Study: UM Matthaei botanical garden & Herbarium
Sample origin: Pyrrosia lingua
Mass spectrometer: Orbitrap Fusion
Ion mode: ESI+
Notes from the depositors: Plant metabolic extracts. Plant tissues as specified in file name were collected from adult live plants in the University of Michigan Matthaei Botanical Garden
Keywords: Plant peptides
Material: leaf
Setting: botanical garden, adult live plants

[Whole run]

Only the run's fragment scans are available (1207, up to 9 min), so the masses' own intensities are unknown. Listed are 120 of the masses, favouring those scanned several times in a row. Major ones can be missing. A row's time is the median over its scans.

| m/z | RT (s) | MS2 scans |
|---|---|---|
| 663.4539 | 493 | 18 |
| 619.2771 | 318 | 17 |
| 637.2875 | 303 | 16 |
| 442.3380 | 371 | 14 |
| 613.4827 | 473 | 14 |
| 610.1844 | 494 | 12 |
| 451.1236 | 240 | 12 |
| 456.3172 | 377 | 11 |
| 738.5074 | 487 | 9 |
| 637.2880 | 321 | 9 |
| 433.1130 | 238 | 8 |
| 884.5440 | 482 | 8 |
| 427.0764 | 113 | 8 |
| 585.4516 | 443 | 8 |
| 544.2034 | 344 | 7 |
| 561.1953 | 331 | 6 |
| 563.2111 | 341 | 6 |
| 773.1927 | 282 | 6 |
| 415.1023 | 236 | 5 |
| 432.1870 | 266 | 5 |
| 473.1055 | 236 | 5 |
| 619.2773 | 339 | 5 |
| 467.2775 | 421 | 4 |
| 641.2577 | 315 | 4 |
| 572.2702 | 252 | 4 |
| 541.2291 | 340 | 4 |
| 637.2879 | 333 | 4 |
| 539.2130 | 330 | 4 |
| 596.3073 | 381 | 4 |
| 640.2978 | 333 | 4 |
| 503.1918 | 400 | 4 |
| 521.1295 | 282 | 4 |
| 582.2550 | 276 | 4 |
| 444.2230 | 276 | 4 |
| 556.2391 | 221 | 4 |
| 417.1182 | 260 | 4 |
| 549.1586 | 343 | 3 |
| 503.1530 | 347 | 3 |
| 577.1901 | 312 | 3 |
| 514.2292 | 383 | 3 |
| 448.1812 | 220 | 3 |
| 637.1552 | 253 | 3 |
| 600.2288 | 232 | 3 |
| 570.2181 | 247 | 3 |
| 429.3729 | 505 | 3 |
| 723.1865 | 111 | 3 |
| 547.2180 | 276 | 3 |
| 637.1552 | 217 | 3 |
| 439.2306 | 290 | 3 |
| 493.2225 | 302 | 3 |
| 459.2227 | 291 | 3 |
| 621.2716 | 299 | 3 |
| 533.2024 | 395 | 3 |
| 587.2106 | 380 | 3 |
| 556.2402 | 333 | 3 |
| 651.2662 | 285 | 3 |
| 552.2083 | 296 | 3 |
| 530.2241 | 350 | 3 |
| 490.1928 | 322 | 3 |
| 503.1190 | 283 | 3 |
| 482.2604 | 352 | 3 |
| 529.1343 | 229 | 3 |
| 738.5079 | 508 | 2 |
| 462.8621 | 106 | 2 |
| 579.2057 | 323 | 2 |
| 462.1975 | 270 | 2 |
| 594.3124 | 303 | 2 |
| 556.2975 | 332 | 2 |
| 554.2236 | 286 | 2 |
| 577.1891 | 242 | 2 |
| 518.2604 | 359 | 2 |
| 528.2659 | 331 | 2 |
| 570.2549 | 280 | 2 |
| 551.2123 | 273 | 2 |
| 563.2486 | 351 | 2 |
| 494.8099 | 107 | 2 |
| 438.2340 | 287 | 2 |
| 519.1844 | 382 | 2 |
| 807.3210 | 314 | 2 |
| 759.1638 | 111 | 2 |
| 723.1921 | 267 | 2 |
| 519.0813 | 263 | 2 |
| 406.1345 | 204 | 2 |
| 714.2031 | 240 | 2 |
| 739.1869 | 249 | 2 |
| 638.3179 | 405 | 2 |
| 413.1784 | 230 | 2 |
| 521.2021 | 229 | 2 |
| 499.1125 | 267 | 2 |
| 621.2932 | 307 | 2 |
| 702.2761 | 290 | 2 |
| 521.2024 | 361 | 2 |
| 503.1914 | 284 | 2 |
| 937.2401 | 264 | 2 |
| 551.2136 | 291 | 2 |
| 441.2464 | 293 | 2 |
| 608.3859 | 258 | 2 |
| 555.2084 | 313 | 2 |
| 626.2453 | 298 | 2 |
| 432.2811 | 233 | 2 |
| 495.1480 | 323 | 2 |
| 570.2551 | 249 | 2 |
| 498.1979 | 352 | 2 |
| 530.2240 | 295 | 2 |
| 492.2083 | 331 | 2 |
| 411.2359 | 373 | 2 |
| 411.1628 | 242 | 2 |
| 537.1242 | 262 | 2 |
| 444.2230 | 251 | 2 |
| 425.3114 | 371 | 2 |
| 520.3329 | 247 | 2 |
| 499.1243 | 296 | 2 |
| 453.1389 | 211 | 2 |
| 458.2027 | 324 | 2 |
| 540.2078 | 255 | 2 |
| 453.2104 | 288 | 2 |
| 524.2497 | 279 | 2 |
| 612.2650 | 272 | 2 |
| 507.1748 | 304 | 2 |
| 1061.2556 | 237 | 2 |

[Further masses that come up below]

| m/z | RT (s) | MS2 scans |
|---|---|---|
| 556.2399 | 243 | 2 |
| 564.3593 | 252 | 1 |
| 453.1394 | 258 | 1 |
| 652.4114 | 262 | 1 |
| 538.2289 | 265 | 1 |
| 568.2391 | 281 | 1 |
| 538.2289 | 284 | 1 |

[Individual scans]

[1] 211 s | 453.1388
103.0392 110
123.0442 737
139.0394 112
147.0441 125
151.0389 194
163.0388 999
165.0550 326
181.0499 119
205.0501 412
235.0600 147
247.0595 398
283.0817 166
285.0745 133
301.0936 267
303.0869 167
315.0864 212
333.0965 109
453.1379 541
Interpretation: Tentatively Catechin 6-C-glucoside, OCC1OC(c2c(O)cc3c(c2O)CC(O)C(c2ccc(O)c(O)c2)O3)C(O)C(O)C1O or a related isomer (C21H24O11, [M+H]+). Class: Flavonoids.
Annotated peaks: 103.0392: C4H7O3+ | 123.0442: C7H7O2+ | 139.0394: C7H7O3+ | 147.0441: C9H7O2+ | 151.0389: C8H7O3+ | 163.0388: C9H7O3+ | 165.0550: C9H9O3+ | 181.0499: C9H9O4+ | 205.0501: C11H9O4+ | 235.0600: C12H11O5+ | 283.0817: C13H15O7+ | 301.0936: C13H17O8+ | 303.0869: C16H15O6+ | 315.0864: C17H15O6+ | 333.0965: C17H17O7+ | 453.1379: C21H25O11+ precursor
Possible structures for C21H24O11 [M+H]+ (probability): Catechin 6-C-glucoside, OCC1OC(c2c(O)cc3c(c2O)CC(O)C(c2ccc(O)c(O)c2)O3)C(O)C(O)C1O, p=0.21 | epicatechin 8-C-beta-D-glucopyranoside, OCC1OC(c2c(O)cc(O)c3c2OC(c2ccc(O)c(O)c2)C(O)C3)C(O)C(O)C1O, p=0.05 | not listed, p=0.74

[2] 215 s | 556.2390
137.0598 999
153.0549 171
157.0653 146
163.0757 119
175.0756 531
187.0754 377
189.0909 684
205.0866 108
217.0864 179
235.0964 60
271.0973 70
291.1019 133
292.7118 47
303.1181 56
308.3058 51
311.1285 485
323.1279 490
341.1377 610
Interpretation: [M+NH4]+ of C26H34O12; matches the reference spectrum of COc1cc(C(O)C2COC(c3ccc(OC4OC(CO)C(O)C(O)C4O)c(OC)c3)C2CO)ccc1O. Regioisomers cannot be ruled out by MS2.
Annotated peaks: 137.0598: C8H9O2+ | 153.0549: C8H9O3+ | 157.0653: C11H9O+ | 163.0757: C10H11O2+ | 175.0756: C11H11O2+ | 187.0754: C12H11O2+ | 189.0909: C12H13O2+ | 205.0866: C12H13O3+ | 217.0864: C13H13O3+ | 271.0973: C16H15O4+ | 291.1019: C19H15O3+

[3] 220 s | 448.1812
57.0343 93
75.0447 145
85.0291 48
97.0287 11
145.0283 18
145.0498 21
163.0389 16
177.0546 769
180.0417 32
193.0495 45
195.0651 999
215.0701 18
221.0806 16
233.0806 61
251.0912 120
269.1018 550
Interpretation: Tentatively COc1cc(C=CC(=O)OCC(CO)OC2OC(CO)C(O)C(O)C2O)ccc1O or a related isomer (C19H26O11, [M+NH4]+).
Annotated peaks: 57.0343: C3H5O+ | 75.0447: C3H7O2+ | 85.0291: C4H5O2+ | 177.0546: C10H9O3+ | 193.0495: C10H9O4+ | 195.0651: C10H11O4+ | 233.0806: C13H13O4+ | 251.0912: C13H15O5+ | 269.1018: C13H17O6+

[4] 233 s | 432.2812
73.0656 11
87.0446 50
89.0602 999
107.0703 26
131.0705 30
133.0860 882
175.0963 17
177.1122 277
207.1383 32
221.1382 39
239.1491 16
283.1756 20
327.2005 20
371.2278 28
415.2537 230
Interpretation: [M+NH4]+ of C18H38O10, probably Nonaethylene glycol, OCCOCCOCCOCCOCCOCCOCCOCCOCCO. Class: Organooxygen compounds.
Annotated peaks: 87.0446: C4H7O2+ | 89.0602: C4H9O2+ (*CCOCCO) | 133.0860: C6H13O3+ (*CCOCCOCCO) | 177.1122: C8H17O4+ (*CCOCCOCCOCCO) | 415.2537: C18H39O10+
Possible structures for C18H38O10 [M+NH4]+ (probability): Nonaethylene glycol, OCCOCCOCCOCCOCCOCCOCCOCCOCCO, p=0.88 | not listed, p=0.12

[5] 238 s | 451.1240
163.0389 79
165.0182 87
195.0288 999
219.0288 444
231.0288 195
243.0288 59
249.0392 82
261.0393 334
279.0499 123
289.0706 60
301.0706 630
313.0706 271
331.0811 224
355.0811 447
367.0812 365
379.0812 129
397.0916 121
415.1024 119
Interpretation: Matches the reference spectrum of 2-(3,4-dihydroxyphenyl)-5,7-dihydroxy-6-[3,4,5-trihydroxy-6-(hydroxymethyl)oxan-2-yl]-2,3-dihydrochromen-4-one. Formula C21H22O11, ion [M+H]+, structure O=C1CC(c2ccc(O)c(O)c2)Oc2cc(O)c(C3OC(CO)C(O)C(O)C3O)c(O)c21. (Flavonoids).
Annotated peaks: 163.0389: C9H7O3+ | 165.0182: C8H5O4+ | 195.0288: C9H7O5+ | 219.0288: C11H7O5+ | 231.0288: C12H7O5+ | 243.0288: C13H7O5+ | 249.0392: C12H9O6+ | 261.0393: C13H9O6+ | 279.0499: C13H11O7+ | 289.0706: C15H13O6+ (*c1c(O)cc2c(c1O)C(=O)CC(c1ccc(O)c(O)c1)O2) | 301.0706: C16H13O6+ | 313.0706: C17H13O6+ | 331.0811: C17H15O7+ | 355.0811: C19H15O7+ | 367.0812: C20H15O7+ | 379.0812: C21H15O7+ | 397.0916: C21H17O8+ | 415.1024: C21H19O9+

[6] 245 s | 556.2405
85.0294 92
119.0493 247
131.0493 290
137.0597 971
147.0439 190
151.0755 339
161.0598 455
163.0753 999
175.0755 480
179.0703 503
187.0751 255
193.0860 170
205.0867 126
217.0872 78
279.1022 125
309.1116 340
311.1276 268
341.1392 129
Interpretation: Tentatively COc1cc(C(OC2OC(CO)C(O)C(O)C2O)C(CO)Oc2ccc(C=CCO)cc2OC)ccc1O or a related isomer (C26H34O12, [M+NH4]+).
Annotated peaks: 85.0294: C4H5O2+ | 119.0493: C8H7O+ | 131.0493: C9H7O+ | 137.0597: C8H9O2+ | 147.0439: C9H7O2+ | 151.0755: C9H11O2+ | 161.0598: C10H9O2+ | 163.0753: C10H11O2+ | 175.0755: C11H11O2+ | 179.0703: C10H11O3+ | 187.0751: C12H11O2+ | 193.0860: C11H13O3+ | 205.0867: C12H13O3+ | 217.0872: C13H13O3+ | 279.1022: C18H15O3+

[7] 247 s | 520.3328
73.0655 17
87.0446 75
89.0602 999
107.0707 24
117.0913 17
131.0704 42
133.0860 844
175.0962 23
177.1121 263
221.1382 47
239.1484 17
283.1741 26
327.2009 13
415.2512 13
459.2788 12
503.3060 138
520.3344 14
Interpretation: undecaethylene glycol, C22H46O12, [M+NH4]+, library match (level 2). SMILES OCCOCCOCCOCCOCCOCCOCCOCCOCCOCCOCCO.
Annotated peaks: 73.0655: C4H9O+ | 87.0446: C4H7O2+ | 89.0602: C4H9O2+ (*CCOCCO) | 131.0704: C6H11O3+ | 133.0860: C6H13O3+ (*CCOCCOCCO) | 175.0962: C8H15O4+ | 177.1121: C8H17O4+ (*CCOCCOCCOCCO) | 221.1382: C10H21O5+ (*CCOCCOCCOCCOCCO) | 503.3060: C22H47O12+ | 520.3344: C22H50NO12+ precursor

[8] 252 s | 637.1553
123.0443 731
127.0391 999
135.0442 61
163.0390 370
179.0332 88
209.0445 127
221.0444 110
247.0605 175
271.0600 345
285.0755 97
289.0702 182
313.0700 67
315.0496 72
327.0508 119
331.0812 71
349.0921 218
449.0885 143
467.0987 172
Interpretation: [M+H]+ of C32H28O14, probably O=C(O)CC1c2c(O)cc(O)c(C3c4c(O)cc(O)cc4OC(c4ccc(O)c(O)c4)C3O)c2OC(c2ccc(O)c(O)c2)C1O.
Annotated peaks: 123.0443: C7H7O2+ | 127.0391: C6H7O3+ | 135.0442: C8H7O2+ | 163.0390: C9H7O3+ | 209.0445: C10H9O5+ | 221.0444: C11H9O5+ | 247.0605: C13H11O5+ | 271.0600: C15H11O5+ | 285.0755: C16H13O5+ | 289.0702: C15H13O6+ (*C1c2c(O)cc(O)cc2OC(c2ccc(O)c(O)c2)C1O) | 313.0700: C17H13O6+ | 315.0496: C16H11O7+ | 327.0508: C17H11O7+ | 331.0812: C17H15O7+ | 349.0921: C17H17O8+ (*c1c(O)cc(O)c2c1OC(c1ccc(O)c(O)c1)C(O)C2CC(=O)O) | 449.0885: C24H17O9+ | 467.0987: C24H19O10+
Possible structures for C32H28O14 [M+H]+ (probability): O=C(O)CC1c2c(O)cc(O)c(C3c4c(O)cc(O)cc4OC(c4ccc(O)c(O)c4)C3O)c2OC(c2ccc(O)c(O)c2)C1O, p=0.73 | not listed, p=0.27

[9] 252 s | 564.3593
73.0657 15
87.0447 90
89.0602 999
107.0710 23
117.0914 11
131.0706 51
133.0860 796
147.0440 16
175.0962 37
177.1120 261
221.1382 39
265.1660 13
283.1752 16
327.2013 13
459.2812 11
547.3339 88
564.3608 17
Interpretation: [M+NH4]+ of dodecaethylene glycol (C24H50O13); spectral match. C(COCCOCCOCCOCCOCCOCCO)OCCOCCOCCOCCOCCO.
Annotated peaks: 73.0657: C4H9O+ | 87.0447: C4H7O2+ | 89.0602: C4H9O2+ (*CCOCCO) | 117.0914: C6H13O2+ | 131.0706: C6H11O3+ | 133.0860: C6H13O3+ (*CCOCCOCCO) | 175.0962: C8H15O4+ | 177.1120: C8H17O4+ (*CCOCCOCCOCCO) | 221.1382: C10H21O5+ (*CCOCCOCCOCCOCCO) | 265.1660: C12H25O6+ (*CCOCCOCCOCCOCCOCCO) | 547.3339: C24H51O13+ | 564.3608: C24H54NO13+ precursor

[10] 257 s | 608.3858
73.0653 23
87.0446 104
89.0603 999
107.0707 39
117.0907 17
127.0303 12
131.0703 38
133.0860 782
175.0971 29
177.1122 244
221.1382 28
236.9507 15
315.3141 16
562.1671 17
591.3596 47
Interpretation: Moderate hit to HO-PEG13-OH, OCCOCCOCCOCCOCCOCCOCCOCCOCCOCCOCCOCCOCCO; C26H54O14 as [M+NH4]+. The formula is firmer than the structure.
Annotated peaks: 73.0653: C4H9O+ | 87.0446: C4H7O2+ | 89.0603: C4H9O2+ | 117.0907: C6H13O2+ | 133.0860: C6H13O3+ | 177.1122: C8H17O4+ | 221.1382: C10H21O5+

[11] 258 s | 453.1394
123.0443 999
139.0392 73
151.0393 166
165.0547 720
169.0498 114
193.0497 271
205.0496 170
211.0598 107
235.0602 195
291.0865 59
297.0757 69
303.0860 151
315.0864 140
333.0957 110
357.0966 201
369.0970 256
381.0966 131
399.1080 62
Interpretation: [M+H]+ of C21H24O11; probably Aspalathin, O=C(CCc1ccc(O)c(O)c1)c1c(O)cc(O)c(C2OC(CO)C(O)C(O)C2O)c1O or a near isomer.
Annotated peaks: 123.0443: C7H7O2+ | 139.0392: C7H7O3+ | 151.0393: C8H7O3+ | 165.0547: C9H9O3+ | 169.0498: C8H9O4+ | 193.0497: C10H9O4+ | 205.0496: C11H9O4+ | 211.0598: C10H11O5+ | 235.0602: C12H11O5+ | 291.0865: C15H15O6+ | 303.0860: C16H15O6+ | 315.0864: C17H15O6+ | 357.0966: C19H17O7+ | 369.0970: C20H17O7+ | 381.0966: C21H17O7+ | 399.1080: C21H19O8+
Possible structures for C21H24O11 [M+H]+ (probability): Aspalathin, O=C(CCc1ccc(O)c(O)c1)c1c(O)cc(O)c(C2OC(CO)C(O)C(O)C2O)c1O, p=0.22 | not listed, p=0.78

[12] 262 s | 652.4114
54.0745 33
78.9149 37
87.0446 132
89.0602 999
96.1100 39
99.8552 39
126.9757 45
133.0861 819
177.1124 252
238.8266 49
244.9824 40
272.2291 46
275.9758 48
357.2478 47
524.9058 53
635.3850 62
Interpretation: [M+NH4]+ of C28H58O15, probably HO-PEG14-OH, OCCOCCOCCOCCOCCOCCOCCOCCOCCOCCOCCOCCOCCOCCO. Class: Organooxygen compounds.
Annotated peaks: 87.0446: C4H7O2+ | 89.0602: C4H9O2+ (*CCOCCO) | 133.0861: C6H13O3+ (*CCOCCOCCO) | 177.1124: C8H17O4+ (*CCOCCOCCOCCO) | 635.3850: C28H59O15+
Possible structures for C28H58O15 [M+NH4]+ (probability): HO-PEG14-OH, OCCOCCOCCOCCOCCOCCOCCOCCOCCOCCOCCOCCOCCOCCO, p=0.84 | not listed, p=0.16

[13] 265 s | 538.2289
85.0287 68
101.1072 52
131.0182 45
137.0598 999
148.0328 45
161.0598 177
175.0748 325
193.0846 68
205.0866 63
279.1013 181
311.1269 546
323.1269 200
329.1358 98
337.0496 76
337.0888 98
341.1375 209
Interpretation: [M+NH4]+ of C26H32O11; probably Dehydrodiconiferyl alcohol 4-O-beta-D-glucopyranoside, COc1cc(C2Oc3c(OC)cc(C=CCO)cc3C2CO)ccc1OC1OC(CO)C(O)C(O)C1O or a near isomer. Class: 2-arylbenzofuran flavonoids.
Annotated peaks: 85.0287: C4H5O2+ | 137.0598: C8H9O2+ | 161.0598: C10H9O2+ | 175.0748: C11H11O2+ | 205.0866: C12H13O3+ | 279.1013: C18H15O3+

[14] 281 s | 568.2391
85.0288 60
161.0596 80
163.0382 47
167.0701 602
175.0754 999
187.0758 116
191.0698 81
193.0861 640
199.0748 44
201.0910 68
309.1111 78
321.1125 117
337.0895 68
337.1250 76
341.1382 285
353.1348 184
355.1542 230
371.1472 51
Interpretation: Tentatively COc1cc(C2Oc3c(OC)cc(C=CCO)cc3C2COC2OC(CO)C(O)C(O)C2O)cc(OC)c1O or a related isomer (C27H34O12, [M+NH4]+). Class: 2-arylbenzofuran flavonoids.
Annotated peaks: 85.0288: C4H5O2+ | 161.0596: C10H9O2+ | 167.0701: C9H11O3+ | 175.0754: C11H11O2+ | 187.0758: C12H11O2+ | 191.0698: C11H11O3+ | 193.0861: C11H13O3+ | 201.0910: C13H13O2+ | 341.1382: C20H21O5+ | 355.1542: C21H23O5+

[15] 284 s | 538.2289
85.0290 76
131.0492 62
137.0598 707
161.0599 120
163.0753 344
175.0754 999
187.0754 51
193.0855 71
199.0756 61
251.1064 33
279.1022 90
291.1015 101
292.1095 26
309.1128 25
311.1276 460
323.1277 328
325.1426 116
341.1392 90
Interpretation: Tentatively COc1cc(C2Oc3c(OC)cc(C=CCO)cc3C2COC2OC(CO)C(O)C(O)C2O)ccc1O or a related isomer (C26H32O11, [M+NH4]+). Class: 2-arylbenzofuran flavonoids.
Annotated peaks: 85.0290: C4H5O2+ | 131.0492: C9H7O+ | 137.0598: C8H9O2+ | 161.0599: C10H9O2+ | 163.0753: C10H11O2+ | 175.0754: C11H11O2+ | 187.0754: C12H11O2+ | 193.0855: C11H13O3+ | 199.0756: C13H11O2+ | 279.1022: C18H15O3+ | 291.1015: C19H15O3+ | 311.1276: C19H19O4+ | 341.1392: C20H21O5+

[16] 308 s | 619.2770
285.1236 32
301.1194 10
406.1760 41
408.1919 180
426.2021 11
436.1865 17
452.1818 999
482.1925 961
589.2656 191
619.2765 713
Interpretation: C33H39N4O8+; most likely C33H38N4O8 as [M+H]+. No structure assigned.
Annotated peaks: 406.1760: C23H24N3O4+ | 408.1919: C23H26N3O4+ | 452.1818: C24H26N3O6+ | 482.1925: C25H28N3O7+ | 589.2656: C32H37N4O7+ | 619.2765: C33H39N4O8+ precursor

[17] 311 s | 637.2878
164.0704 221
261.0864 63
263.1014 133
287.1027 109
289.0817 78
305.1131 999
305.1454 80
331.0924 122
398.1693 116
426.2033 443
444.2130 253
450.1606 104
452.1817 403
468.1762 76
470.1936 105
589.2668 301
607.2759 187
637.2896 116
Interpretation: C33H41N4O9+; most likely C33H40N4O9 as [M+H]+. No structure assigned. This scan alone may not settle the call.
Annotated peaks: 164.0704: C9H10NO2+ | 287.1027: C15H15N2O4+ | 289.0817: C14H13N2O5+ | 305.1131: C15H17N2O5+ | 305.1454: C11H21N4O6+ | 331.0924: C16H15N2O6+ | 398.1693: C18H26N2O8+• | 426.2033: C23H28N3O5+ | 444.2130: C23H30N3O6+ | 452.1817: C24H26N3O6+ | 468.1762: C24H26N3O7+ | 470.1936: C24H28N3O7+ | 589.2668: C32H37N4O7+ | 607.2759: C32H39N4O8+ | 637.2896: C33H41N4O9+ precursor

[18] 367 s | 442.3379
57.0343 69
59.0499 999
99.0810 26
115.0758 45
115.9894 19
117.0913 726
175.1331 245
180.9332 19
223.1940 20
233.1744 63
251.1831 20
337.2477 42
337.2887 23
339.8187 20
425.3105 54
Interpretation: [M+NH4]+ of C21H44O8, probably PPG (7), CC(O)COC(C)COC(C)COC(C)COC(C)COC(C)COC(C)CO. Class: Organooxygen compounds.
Annotated peaks: 57.0343: C3H5O+ | 59.0499: C3H7O+ | 115.0758: C6H11O2+ | 117.0913: C6H13O2+ | 175.1331: C9H19O3+ | 233.1744: C12H25O4+ | 425.3105: C21H45O8+
Possible structures for C21H44O8 [M+NH4]+ (probability): PPG (7), CC(O)COC(C)COC(C)COC(C)COC(C)COC(C)COC(C)CO, p=0.86 | CC(O)COCC(C)OCC(C)OCC(C)OCC(C)OCC(C)OCC(C)O, p=0.03 | not listed, p=0.11

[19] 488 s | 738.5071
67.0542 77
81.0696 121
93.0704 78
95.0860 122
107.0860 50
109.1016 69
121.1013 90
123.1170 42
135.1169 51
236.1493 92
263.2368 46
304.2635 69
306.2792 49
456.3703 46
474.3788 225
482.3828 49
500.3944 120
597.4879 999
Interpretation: Fragments are those of a phosphatidylethanolamine. Mass fits PE 36:5, C41H72NO8P, as [M+H]+.
Annotated peaks: 67.0542: C5H7+ | 81.0696: C6H9+ | 93.0704: C7H9+ | 95.0860: C7H11+ | 107.0860: C8H11+ | 109.1016: C8H13+ | 121.1013: C9H13+ | 123.1170: C9H15+ | 135.1169: C10H15+ | 236.1493: C10H22NO5+ | 263.2368: C18H31O+ | 304.2635: C20H34NO+ | 306.2792: C20H36NO+ | 456.3703: C26H50NO5+ | 597.4879: C39H65O4+

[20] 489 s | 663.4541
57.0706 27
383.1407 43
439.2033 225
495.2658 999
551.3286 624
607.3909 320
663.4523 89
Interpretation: Neutral formula C42H63O4P ([M+H]+); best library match Tris(2,4-di-tert-butylphenyl)phosphate, SMILES CC(C)(C)c1ccc(OP(=O)(Oc2ccc(C(C)(C)C)cc2C(C)(C)C)Oc2ccc(C(C)(C)C)cc2C(C)(C)C)c(C(C)(C)C)c1.
Annotated peaks: 383.1407: C22H24O4P+ | 439.2033: C26H32O4P+ | 495.2658: C30H40O4P+ | 551.3286: C34H48O4P+ | 607.3909: C38H56O4P+ | 663.4523: C42H64O4P+ precursor

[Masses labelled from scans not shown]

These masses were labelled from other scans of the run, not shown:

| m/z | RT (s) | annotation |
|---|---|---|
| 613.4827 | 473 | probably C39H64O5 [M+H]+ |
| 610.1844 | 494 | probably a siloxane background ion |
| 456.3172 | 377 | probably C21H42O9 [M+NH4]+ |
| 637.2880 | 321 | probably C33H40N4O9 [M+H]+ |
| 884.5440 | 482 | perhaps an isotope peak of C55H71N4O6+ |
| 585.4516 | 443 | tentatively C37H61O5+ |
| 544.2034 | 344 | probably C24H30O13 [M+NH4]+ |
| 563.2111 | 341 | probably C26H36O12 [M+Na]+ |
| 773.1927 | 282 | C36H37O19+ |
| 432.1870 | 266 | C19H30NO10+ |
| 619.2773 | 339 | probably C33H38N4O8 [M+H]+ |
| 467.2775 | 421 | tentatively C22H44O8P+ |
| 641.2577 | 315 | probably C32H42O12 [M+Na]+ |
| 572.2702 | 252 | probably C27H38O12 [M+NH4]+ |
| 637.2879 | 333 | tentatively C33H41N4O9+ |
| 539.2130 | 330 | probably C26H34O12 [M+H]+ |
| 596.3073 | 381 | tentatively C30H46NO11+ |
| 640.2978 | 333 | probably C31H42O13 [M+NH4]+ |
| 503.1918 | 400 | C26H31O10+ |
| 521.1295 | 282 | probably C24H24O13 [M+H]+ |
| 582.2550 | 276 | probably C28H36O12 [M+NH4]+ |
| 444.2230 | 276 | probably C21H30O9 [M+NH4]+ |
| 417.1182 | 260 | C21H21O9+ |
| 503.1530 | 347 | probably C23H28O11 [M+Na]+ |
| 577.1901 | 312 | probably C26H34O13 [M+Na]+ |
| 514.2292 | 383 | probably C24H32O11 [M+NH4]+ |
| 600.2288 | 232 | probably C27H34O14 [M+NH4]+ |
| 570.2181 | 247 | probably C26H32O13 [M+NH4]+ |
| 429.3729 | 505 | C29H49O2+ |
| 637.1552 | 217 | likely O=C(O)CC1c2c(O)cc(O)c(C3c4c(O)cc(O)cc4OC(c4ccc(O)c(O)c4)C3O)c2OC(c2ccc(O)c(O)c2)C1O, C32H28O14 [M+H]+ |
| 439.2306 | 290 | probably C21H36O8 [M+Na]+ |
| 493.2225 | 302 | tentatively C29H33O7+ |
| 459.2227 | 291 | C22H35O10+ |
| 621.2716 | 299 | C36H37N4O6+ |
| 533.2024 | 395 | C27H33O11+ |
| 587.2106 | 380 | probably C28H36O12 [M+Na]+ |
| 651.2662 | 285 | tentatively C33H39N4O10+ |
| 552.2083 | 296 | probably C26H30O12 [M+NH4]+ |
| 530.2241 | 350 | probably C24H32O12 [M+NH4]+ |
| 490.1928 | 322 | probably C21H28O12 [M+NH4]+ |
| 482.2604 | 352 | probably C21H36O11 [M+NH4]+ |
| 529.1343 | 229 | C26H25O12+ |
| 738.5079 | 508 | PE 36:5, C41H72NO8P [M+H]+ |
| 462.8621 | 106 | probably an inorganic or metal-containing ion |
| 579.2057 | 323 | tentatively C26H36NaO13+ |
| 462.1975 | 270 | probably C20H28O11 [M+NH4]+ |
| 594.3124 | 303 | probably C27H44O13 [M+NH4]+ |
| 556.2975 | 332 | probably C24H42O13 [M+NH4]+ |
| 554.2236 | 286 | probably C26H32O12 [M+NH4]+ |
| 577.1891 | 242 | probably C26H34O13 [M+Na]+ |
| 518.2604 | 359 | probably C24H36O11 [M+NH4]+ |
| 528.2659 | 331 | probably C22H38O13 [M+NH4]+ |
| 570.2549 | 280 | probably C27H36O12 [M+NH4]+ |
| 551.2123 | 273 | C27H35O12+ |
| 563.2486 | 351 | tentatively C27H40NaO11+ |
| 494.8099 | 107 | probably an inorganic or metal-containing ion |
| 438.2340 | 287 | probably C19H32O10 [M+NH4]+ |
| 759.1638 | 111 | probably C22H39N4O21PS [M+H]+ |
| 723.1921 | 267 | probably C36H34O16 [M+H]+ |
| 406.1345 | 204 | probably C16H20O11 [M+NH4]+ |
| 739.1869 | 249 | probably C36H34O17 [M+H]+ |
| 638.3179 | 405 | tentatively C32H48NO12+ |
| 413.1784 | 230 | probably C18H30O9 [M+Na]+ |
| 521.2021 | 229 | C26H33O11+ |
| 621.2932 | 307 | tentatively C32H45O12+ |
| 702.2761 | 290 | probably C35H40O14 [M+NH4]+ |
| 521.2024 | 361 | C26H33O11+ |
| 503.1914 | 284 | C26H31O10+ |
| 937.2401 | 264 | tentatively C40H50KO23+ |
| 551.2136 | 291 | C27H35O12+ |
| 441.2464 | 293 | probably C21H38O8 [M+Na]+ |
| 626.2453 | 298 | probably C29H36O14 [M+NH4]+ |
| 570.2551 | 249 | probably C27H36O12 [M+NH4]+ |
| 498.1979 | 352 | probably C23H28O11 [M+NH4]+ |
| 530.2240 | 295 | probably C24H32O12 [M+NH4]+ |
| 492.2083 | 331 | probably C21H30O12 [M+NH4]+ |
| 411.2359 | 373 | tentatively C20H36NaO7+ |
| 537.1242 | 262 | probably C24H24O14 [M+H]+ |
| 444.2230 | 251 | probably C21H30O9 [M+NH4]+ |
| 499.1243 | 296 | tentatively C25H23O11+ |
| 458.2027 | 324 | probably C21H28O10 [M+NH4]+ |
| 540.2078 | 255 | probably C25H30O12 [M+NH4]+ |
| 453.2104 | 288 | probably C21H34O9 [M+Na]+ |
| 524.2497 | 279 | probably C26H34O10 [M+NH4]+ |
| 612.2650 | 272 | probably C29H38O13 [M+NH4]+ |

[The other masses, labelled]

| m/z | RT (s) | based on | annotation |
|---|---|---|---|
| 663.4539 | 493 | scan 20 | putatively Tris(2,4-di-tert-butylphenyl)phosphate, C42H63O4P [M+H]+, usually a lab contaminant |
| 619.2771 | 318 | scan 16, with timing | probably [M+H-H2O]+ of the molecule that gives 637.2880 (C33H40N4O9) |
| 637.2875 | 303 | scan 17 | probably C33H40N4O9 [M+H]+ |
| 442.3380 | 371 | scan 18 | likely PPG (7), C21H44O8 [M+NH4]+, usually a lab contaminant |
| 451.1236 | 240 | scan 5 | putatively 2-(3,4-dihydroxyphenyl)-5,7-dihydroxy-6-[3,4,5-trihydroxy-6-(hydroxymethyl)oxan-2-yl]-2,3-dihydrochromen-4-one, C21H22O11 [M+H]+ |
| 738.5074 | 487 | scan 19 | PE 36:5, C41H72NO8P [M+H]+ |
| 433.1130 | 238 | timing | probably [M+H-H2O]+ of the molecule that gives 451.1236 (C21H22O11) |
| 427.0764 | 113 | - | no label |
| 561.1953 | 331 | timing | probably [M+Na]+ of the molecule that gives 539.2130 (C26H34O12) |
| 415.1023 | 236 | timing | probably [M+H-2H2O]+ of the molecule that gives 451.1236 (C21H22O11) |
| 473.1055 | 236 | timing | probably [M+Na]+ of the molecule that gives 451.1236 (C21H22O11) |
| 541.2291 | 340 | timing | probably [M+H]+ of the molecule that gives 563.2111 (C26H36O12) |
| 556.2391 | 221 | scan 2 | putatively COc1cc(C(O)C2COC(c3ccc(OC4OC(CO)C(O)C(O)C4O)c(OC)c3)C2CO)ccc1O or an isomer, C26H34O12 [M+NH4]+ |
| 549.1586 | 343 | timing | probably [M+Na]+ of the molecule that gives 544.2034 (C24H30O13) |
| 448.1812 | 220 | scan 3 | tentatively COc1cc(C=CC(=O)OCC(CO)OC2OC(CO)C(O)C(O)C2O)ccc1O or an isomer, C19H26O11 [M+NH4]+ |
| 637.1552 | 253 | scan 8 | likely O=C(O)CC1c2c(O)cc(O)c(C3c4c(O)cc(O)cc4OC(c4ccc(O)c(O)c4)C3O)c2OC(c2ccc(O)c(O)c2)C1O, C32H28O14 [M+H]+ |
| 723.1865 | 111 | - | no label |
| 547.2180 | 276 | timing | probably [M+H-H2O]+ of the molecule that gives 582.2550 (C28H36O12) |
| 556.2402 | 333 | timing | probably [M+NH4]+ of the molecule that gives 539.2130 (C26H34O12) |
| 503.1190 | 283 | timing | probably [M+H-H2O]+ of the molecule that gives 521.1295 (C24H24O13) |
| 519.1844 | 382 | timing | probably [M+Na]+ of the molecule that gives 514.2292 (C24H32O11) |
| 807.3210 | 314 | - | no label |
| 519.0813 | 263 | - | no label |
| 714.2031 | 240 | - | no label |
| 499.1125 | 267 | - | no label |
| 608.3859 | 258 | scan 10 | tentatively HO-PEG13-OH or an isomer, C26H54O14 [M+NH4]+, usually a lab contaminant |
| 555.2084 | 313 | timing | probably [M+H]+ of the molecule that gives 577.1901 (C26H34O13) |
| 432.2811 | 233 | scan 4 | likely Nonaethylene glycol, C18H38O10 [M+NH4]+, usually a lab contaminant |
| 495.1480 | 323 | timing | probably [M+Na]+ of the molecule that gives 490.1928 (C21H28O12) |
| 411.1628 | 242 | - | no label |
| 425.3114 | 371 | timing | probably [M+H]+ of the molecule that gives 442.3380 (likely PPG (7)), usually a lab contaminant |
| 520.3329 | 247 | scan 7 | putatively undecaethylene glycol, C22H46O12 [M+NH4]+, usually a lab contaminant |
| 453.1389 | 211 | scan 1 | tentatively Catechin 6-C-glucoside or an isomer, C21H24O11 [M+H]+ |
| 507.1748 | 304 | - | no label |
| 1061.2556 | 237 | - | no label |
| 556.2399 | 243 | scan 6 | tentatively COc1cc(C(OC2OC(CO)C(O)C(O)C2O)C(CO)Oc2ccc(C=CCO)cc2OC)ccc1O or an isomer, C26H34O12 [M+NH4]+ |
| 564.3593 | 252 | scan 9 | putatively dodecaethylene glycol, C24H50O13 [M+NH4]+, usually a lab contaminant |
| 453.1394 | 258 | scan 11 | likely Aspalathin or an isomer, C21H24O11 [M+H]+ |
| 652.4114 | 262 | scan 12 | likely HO-PEG14-OH, C28H58O15 [M+NH4]+, usually a lab contaminant |
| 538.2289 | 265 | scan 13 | likely Dehydrodiconiferyl alcohol 4-O-beta-D-glucopyranoside or an isomer, C26H32O11 [M+NH4]+ |
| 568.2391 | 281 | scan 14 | tentatively COc1cc(C2Oc3c(OC)cc(C=CCO)cc3C2COC2OC(CO)C(O)C(O)C2O)cc(OC)c1O or an isomer, C27H34O12 [M+NH4]+ |
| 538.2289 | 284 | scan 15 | tentatively COc1cc(C2Oc3c(OC)cc(C=CCO)cc3C2COC2OC(CO)C(O)C(O)C2O)ccc1O or an isomer, C26H32O11 [M+NH4]+ |

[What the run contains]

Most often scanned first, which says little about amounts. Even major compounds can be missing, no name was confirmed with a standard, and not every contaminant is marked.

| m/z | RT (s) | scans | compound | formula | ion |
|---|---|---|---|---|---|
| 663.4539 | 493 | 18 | putatively Tris(2,4-di-tert-butylphenyl)phosphate, usually a lab contaminant | C42H63O4P | [M+H]+ |
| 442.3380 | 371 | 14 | likely PPG (7), usually a lab contaminant | C21H44O8 | [M+NH4]+ |
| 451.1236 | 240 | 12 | putatively 2-(3,4-dihydroxyphenyl)-5,7-dihydroxy-6-[3,4,5-trihydroxy-6-(hydroxymethyl)oxan-2-yl]-2,3-dihydrochromen-4-one | C21H22O11 | [M+H]+ |
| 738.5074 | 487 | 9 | PE 36:5 | C41H72NO8P | [M+H]+ |
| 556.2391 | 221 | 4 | putatively COc1cc(C(O)C2COC(c3ccc(OC4OC(CO)C(O)C(O)C4O)c(OC)c3)C2CO)ccc1O or an isomer | C26H34O12 | [M+NH4]+ |
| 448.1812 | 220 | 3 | tentatively COc1cc(C=CC(=O)OCC(CO)OC2OC(CO)C(O)C(O)C2O)ccc1O or an isomer | C19H26O11 | [M+NH4]+ |
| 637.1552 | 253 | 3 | likely O=C(O)CC1c2c(O)cc(O)c(C3c4c(O)cc(O)cc4OC(c4ccc(O)c(O)c4)C3O)c2OC(c2ccc(O)c(O)c2)C1O | C32H28O14 | [M+H]+ |
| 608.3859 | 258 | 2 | tentatively HO-PEG13-OH or an isomer, usually a lab contaminant | C26H54O14 | [M+NH4]+ |
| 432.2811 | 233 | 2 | likely Nonaethylene glycol, usually a lab contaminant | C18H38O10 | [M+NH4]+ |
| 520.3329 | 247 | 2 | putatively undecaethylene glycol, usually a lab contaminant | C22H46O12 | [M+NH4]+ |
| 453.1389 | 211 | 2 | tentatively Catechin 6-C-glucoside or an isomer | C21H24O11 | [M+H]+ |
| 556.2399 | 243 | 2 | tentatively COc1cc(C(OC2OC(CO)C(O)C(O)C2O)C(CO)Oc2ccc(C=CCO)cc2OC)ccc1O or an isomer | C26H34O12 | [M+NH4]+ |
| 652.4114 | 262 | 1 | likely HO-PEG14-OH, usually a lab contaminant | C28H58O15 | [M+NH4]+ |
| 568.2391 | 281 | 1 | tentatively COc1cc(C2Oc3c(OC)cc(C=CCO)cc3C2COC2OC(CO)C(O)C(O)C2O)cc(OC)c1O or an isomer | C27H34O12 | [M+NH4]+ |
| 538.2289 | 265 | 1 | likely Dehydrodiconiferyl alcohol 4-O-beta-D-glucopyranoside or an isomer | C26H32O11 | [M+NH4]+ |
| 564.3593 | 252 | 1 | putatively dodecaethylene glycol, usually a lab contaminant | C24H50O13 | [M+NH4]+ |
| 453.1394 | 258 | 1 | likely Aspalathin or an isomer | C21H24O11 | [M+H]+ |
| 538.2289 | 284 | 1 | tentatively COc1cc(C2Oc3c(OC)cc(C=CCO)cc3C2COC2OC(CO)C(O)C(O)C2O)ccc1O or an isomer | C26H32O11 | [M+NH4]+ |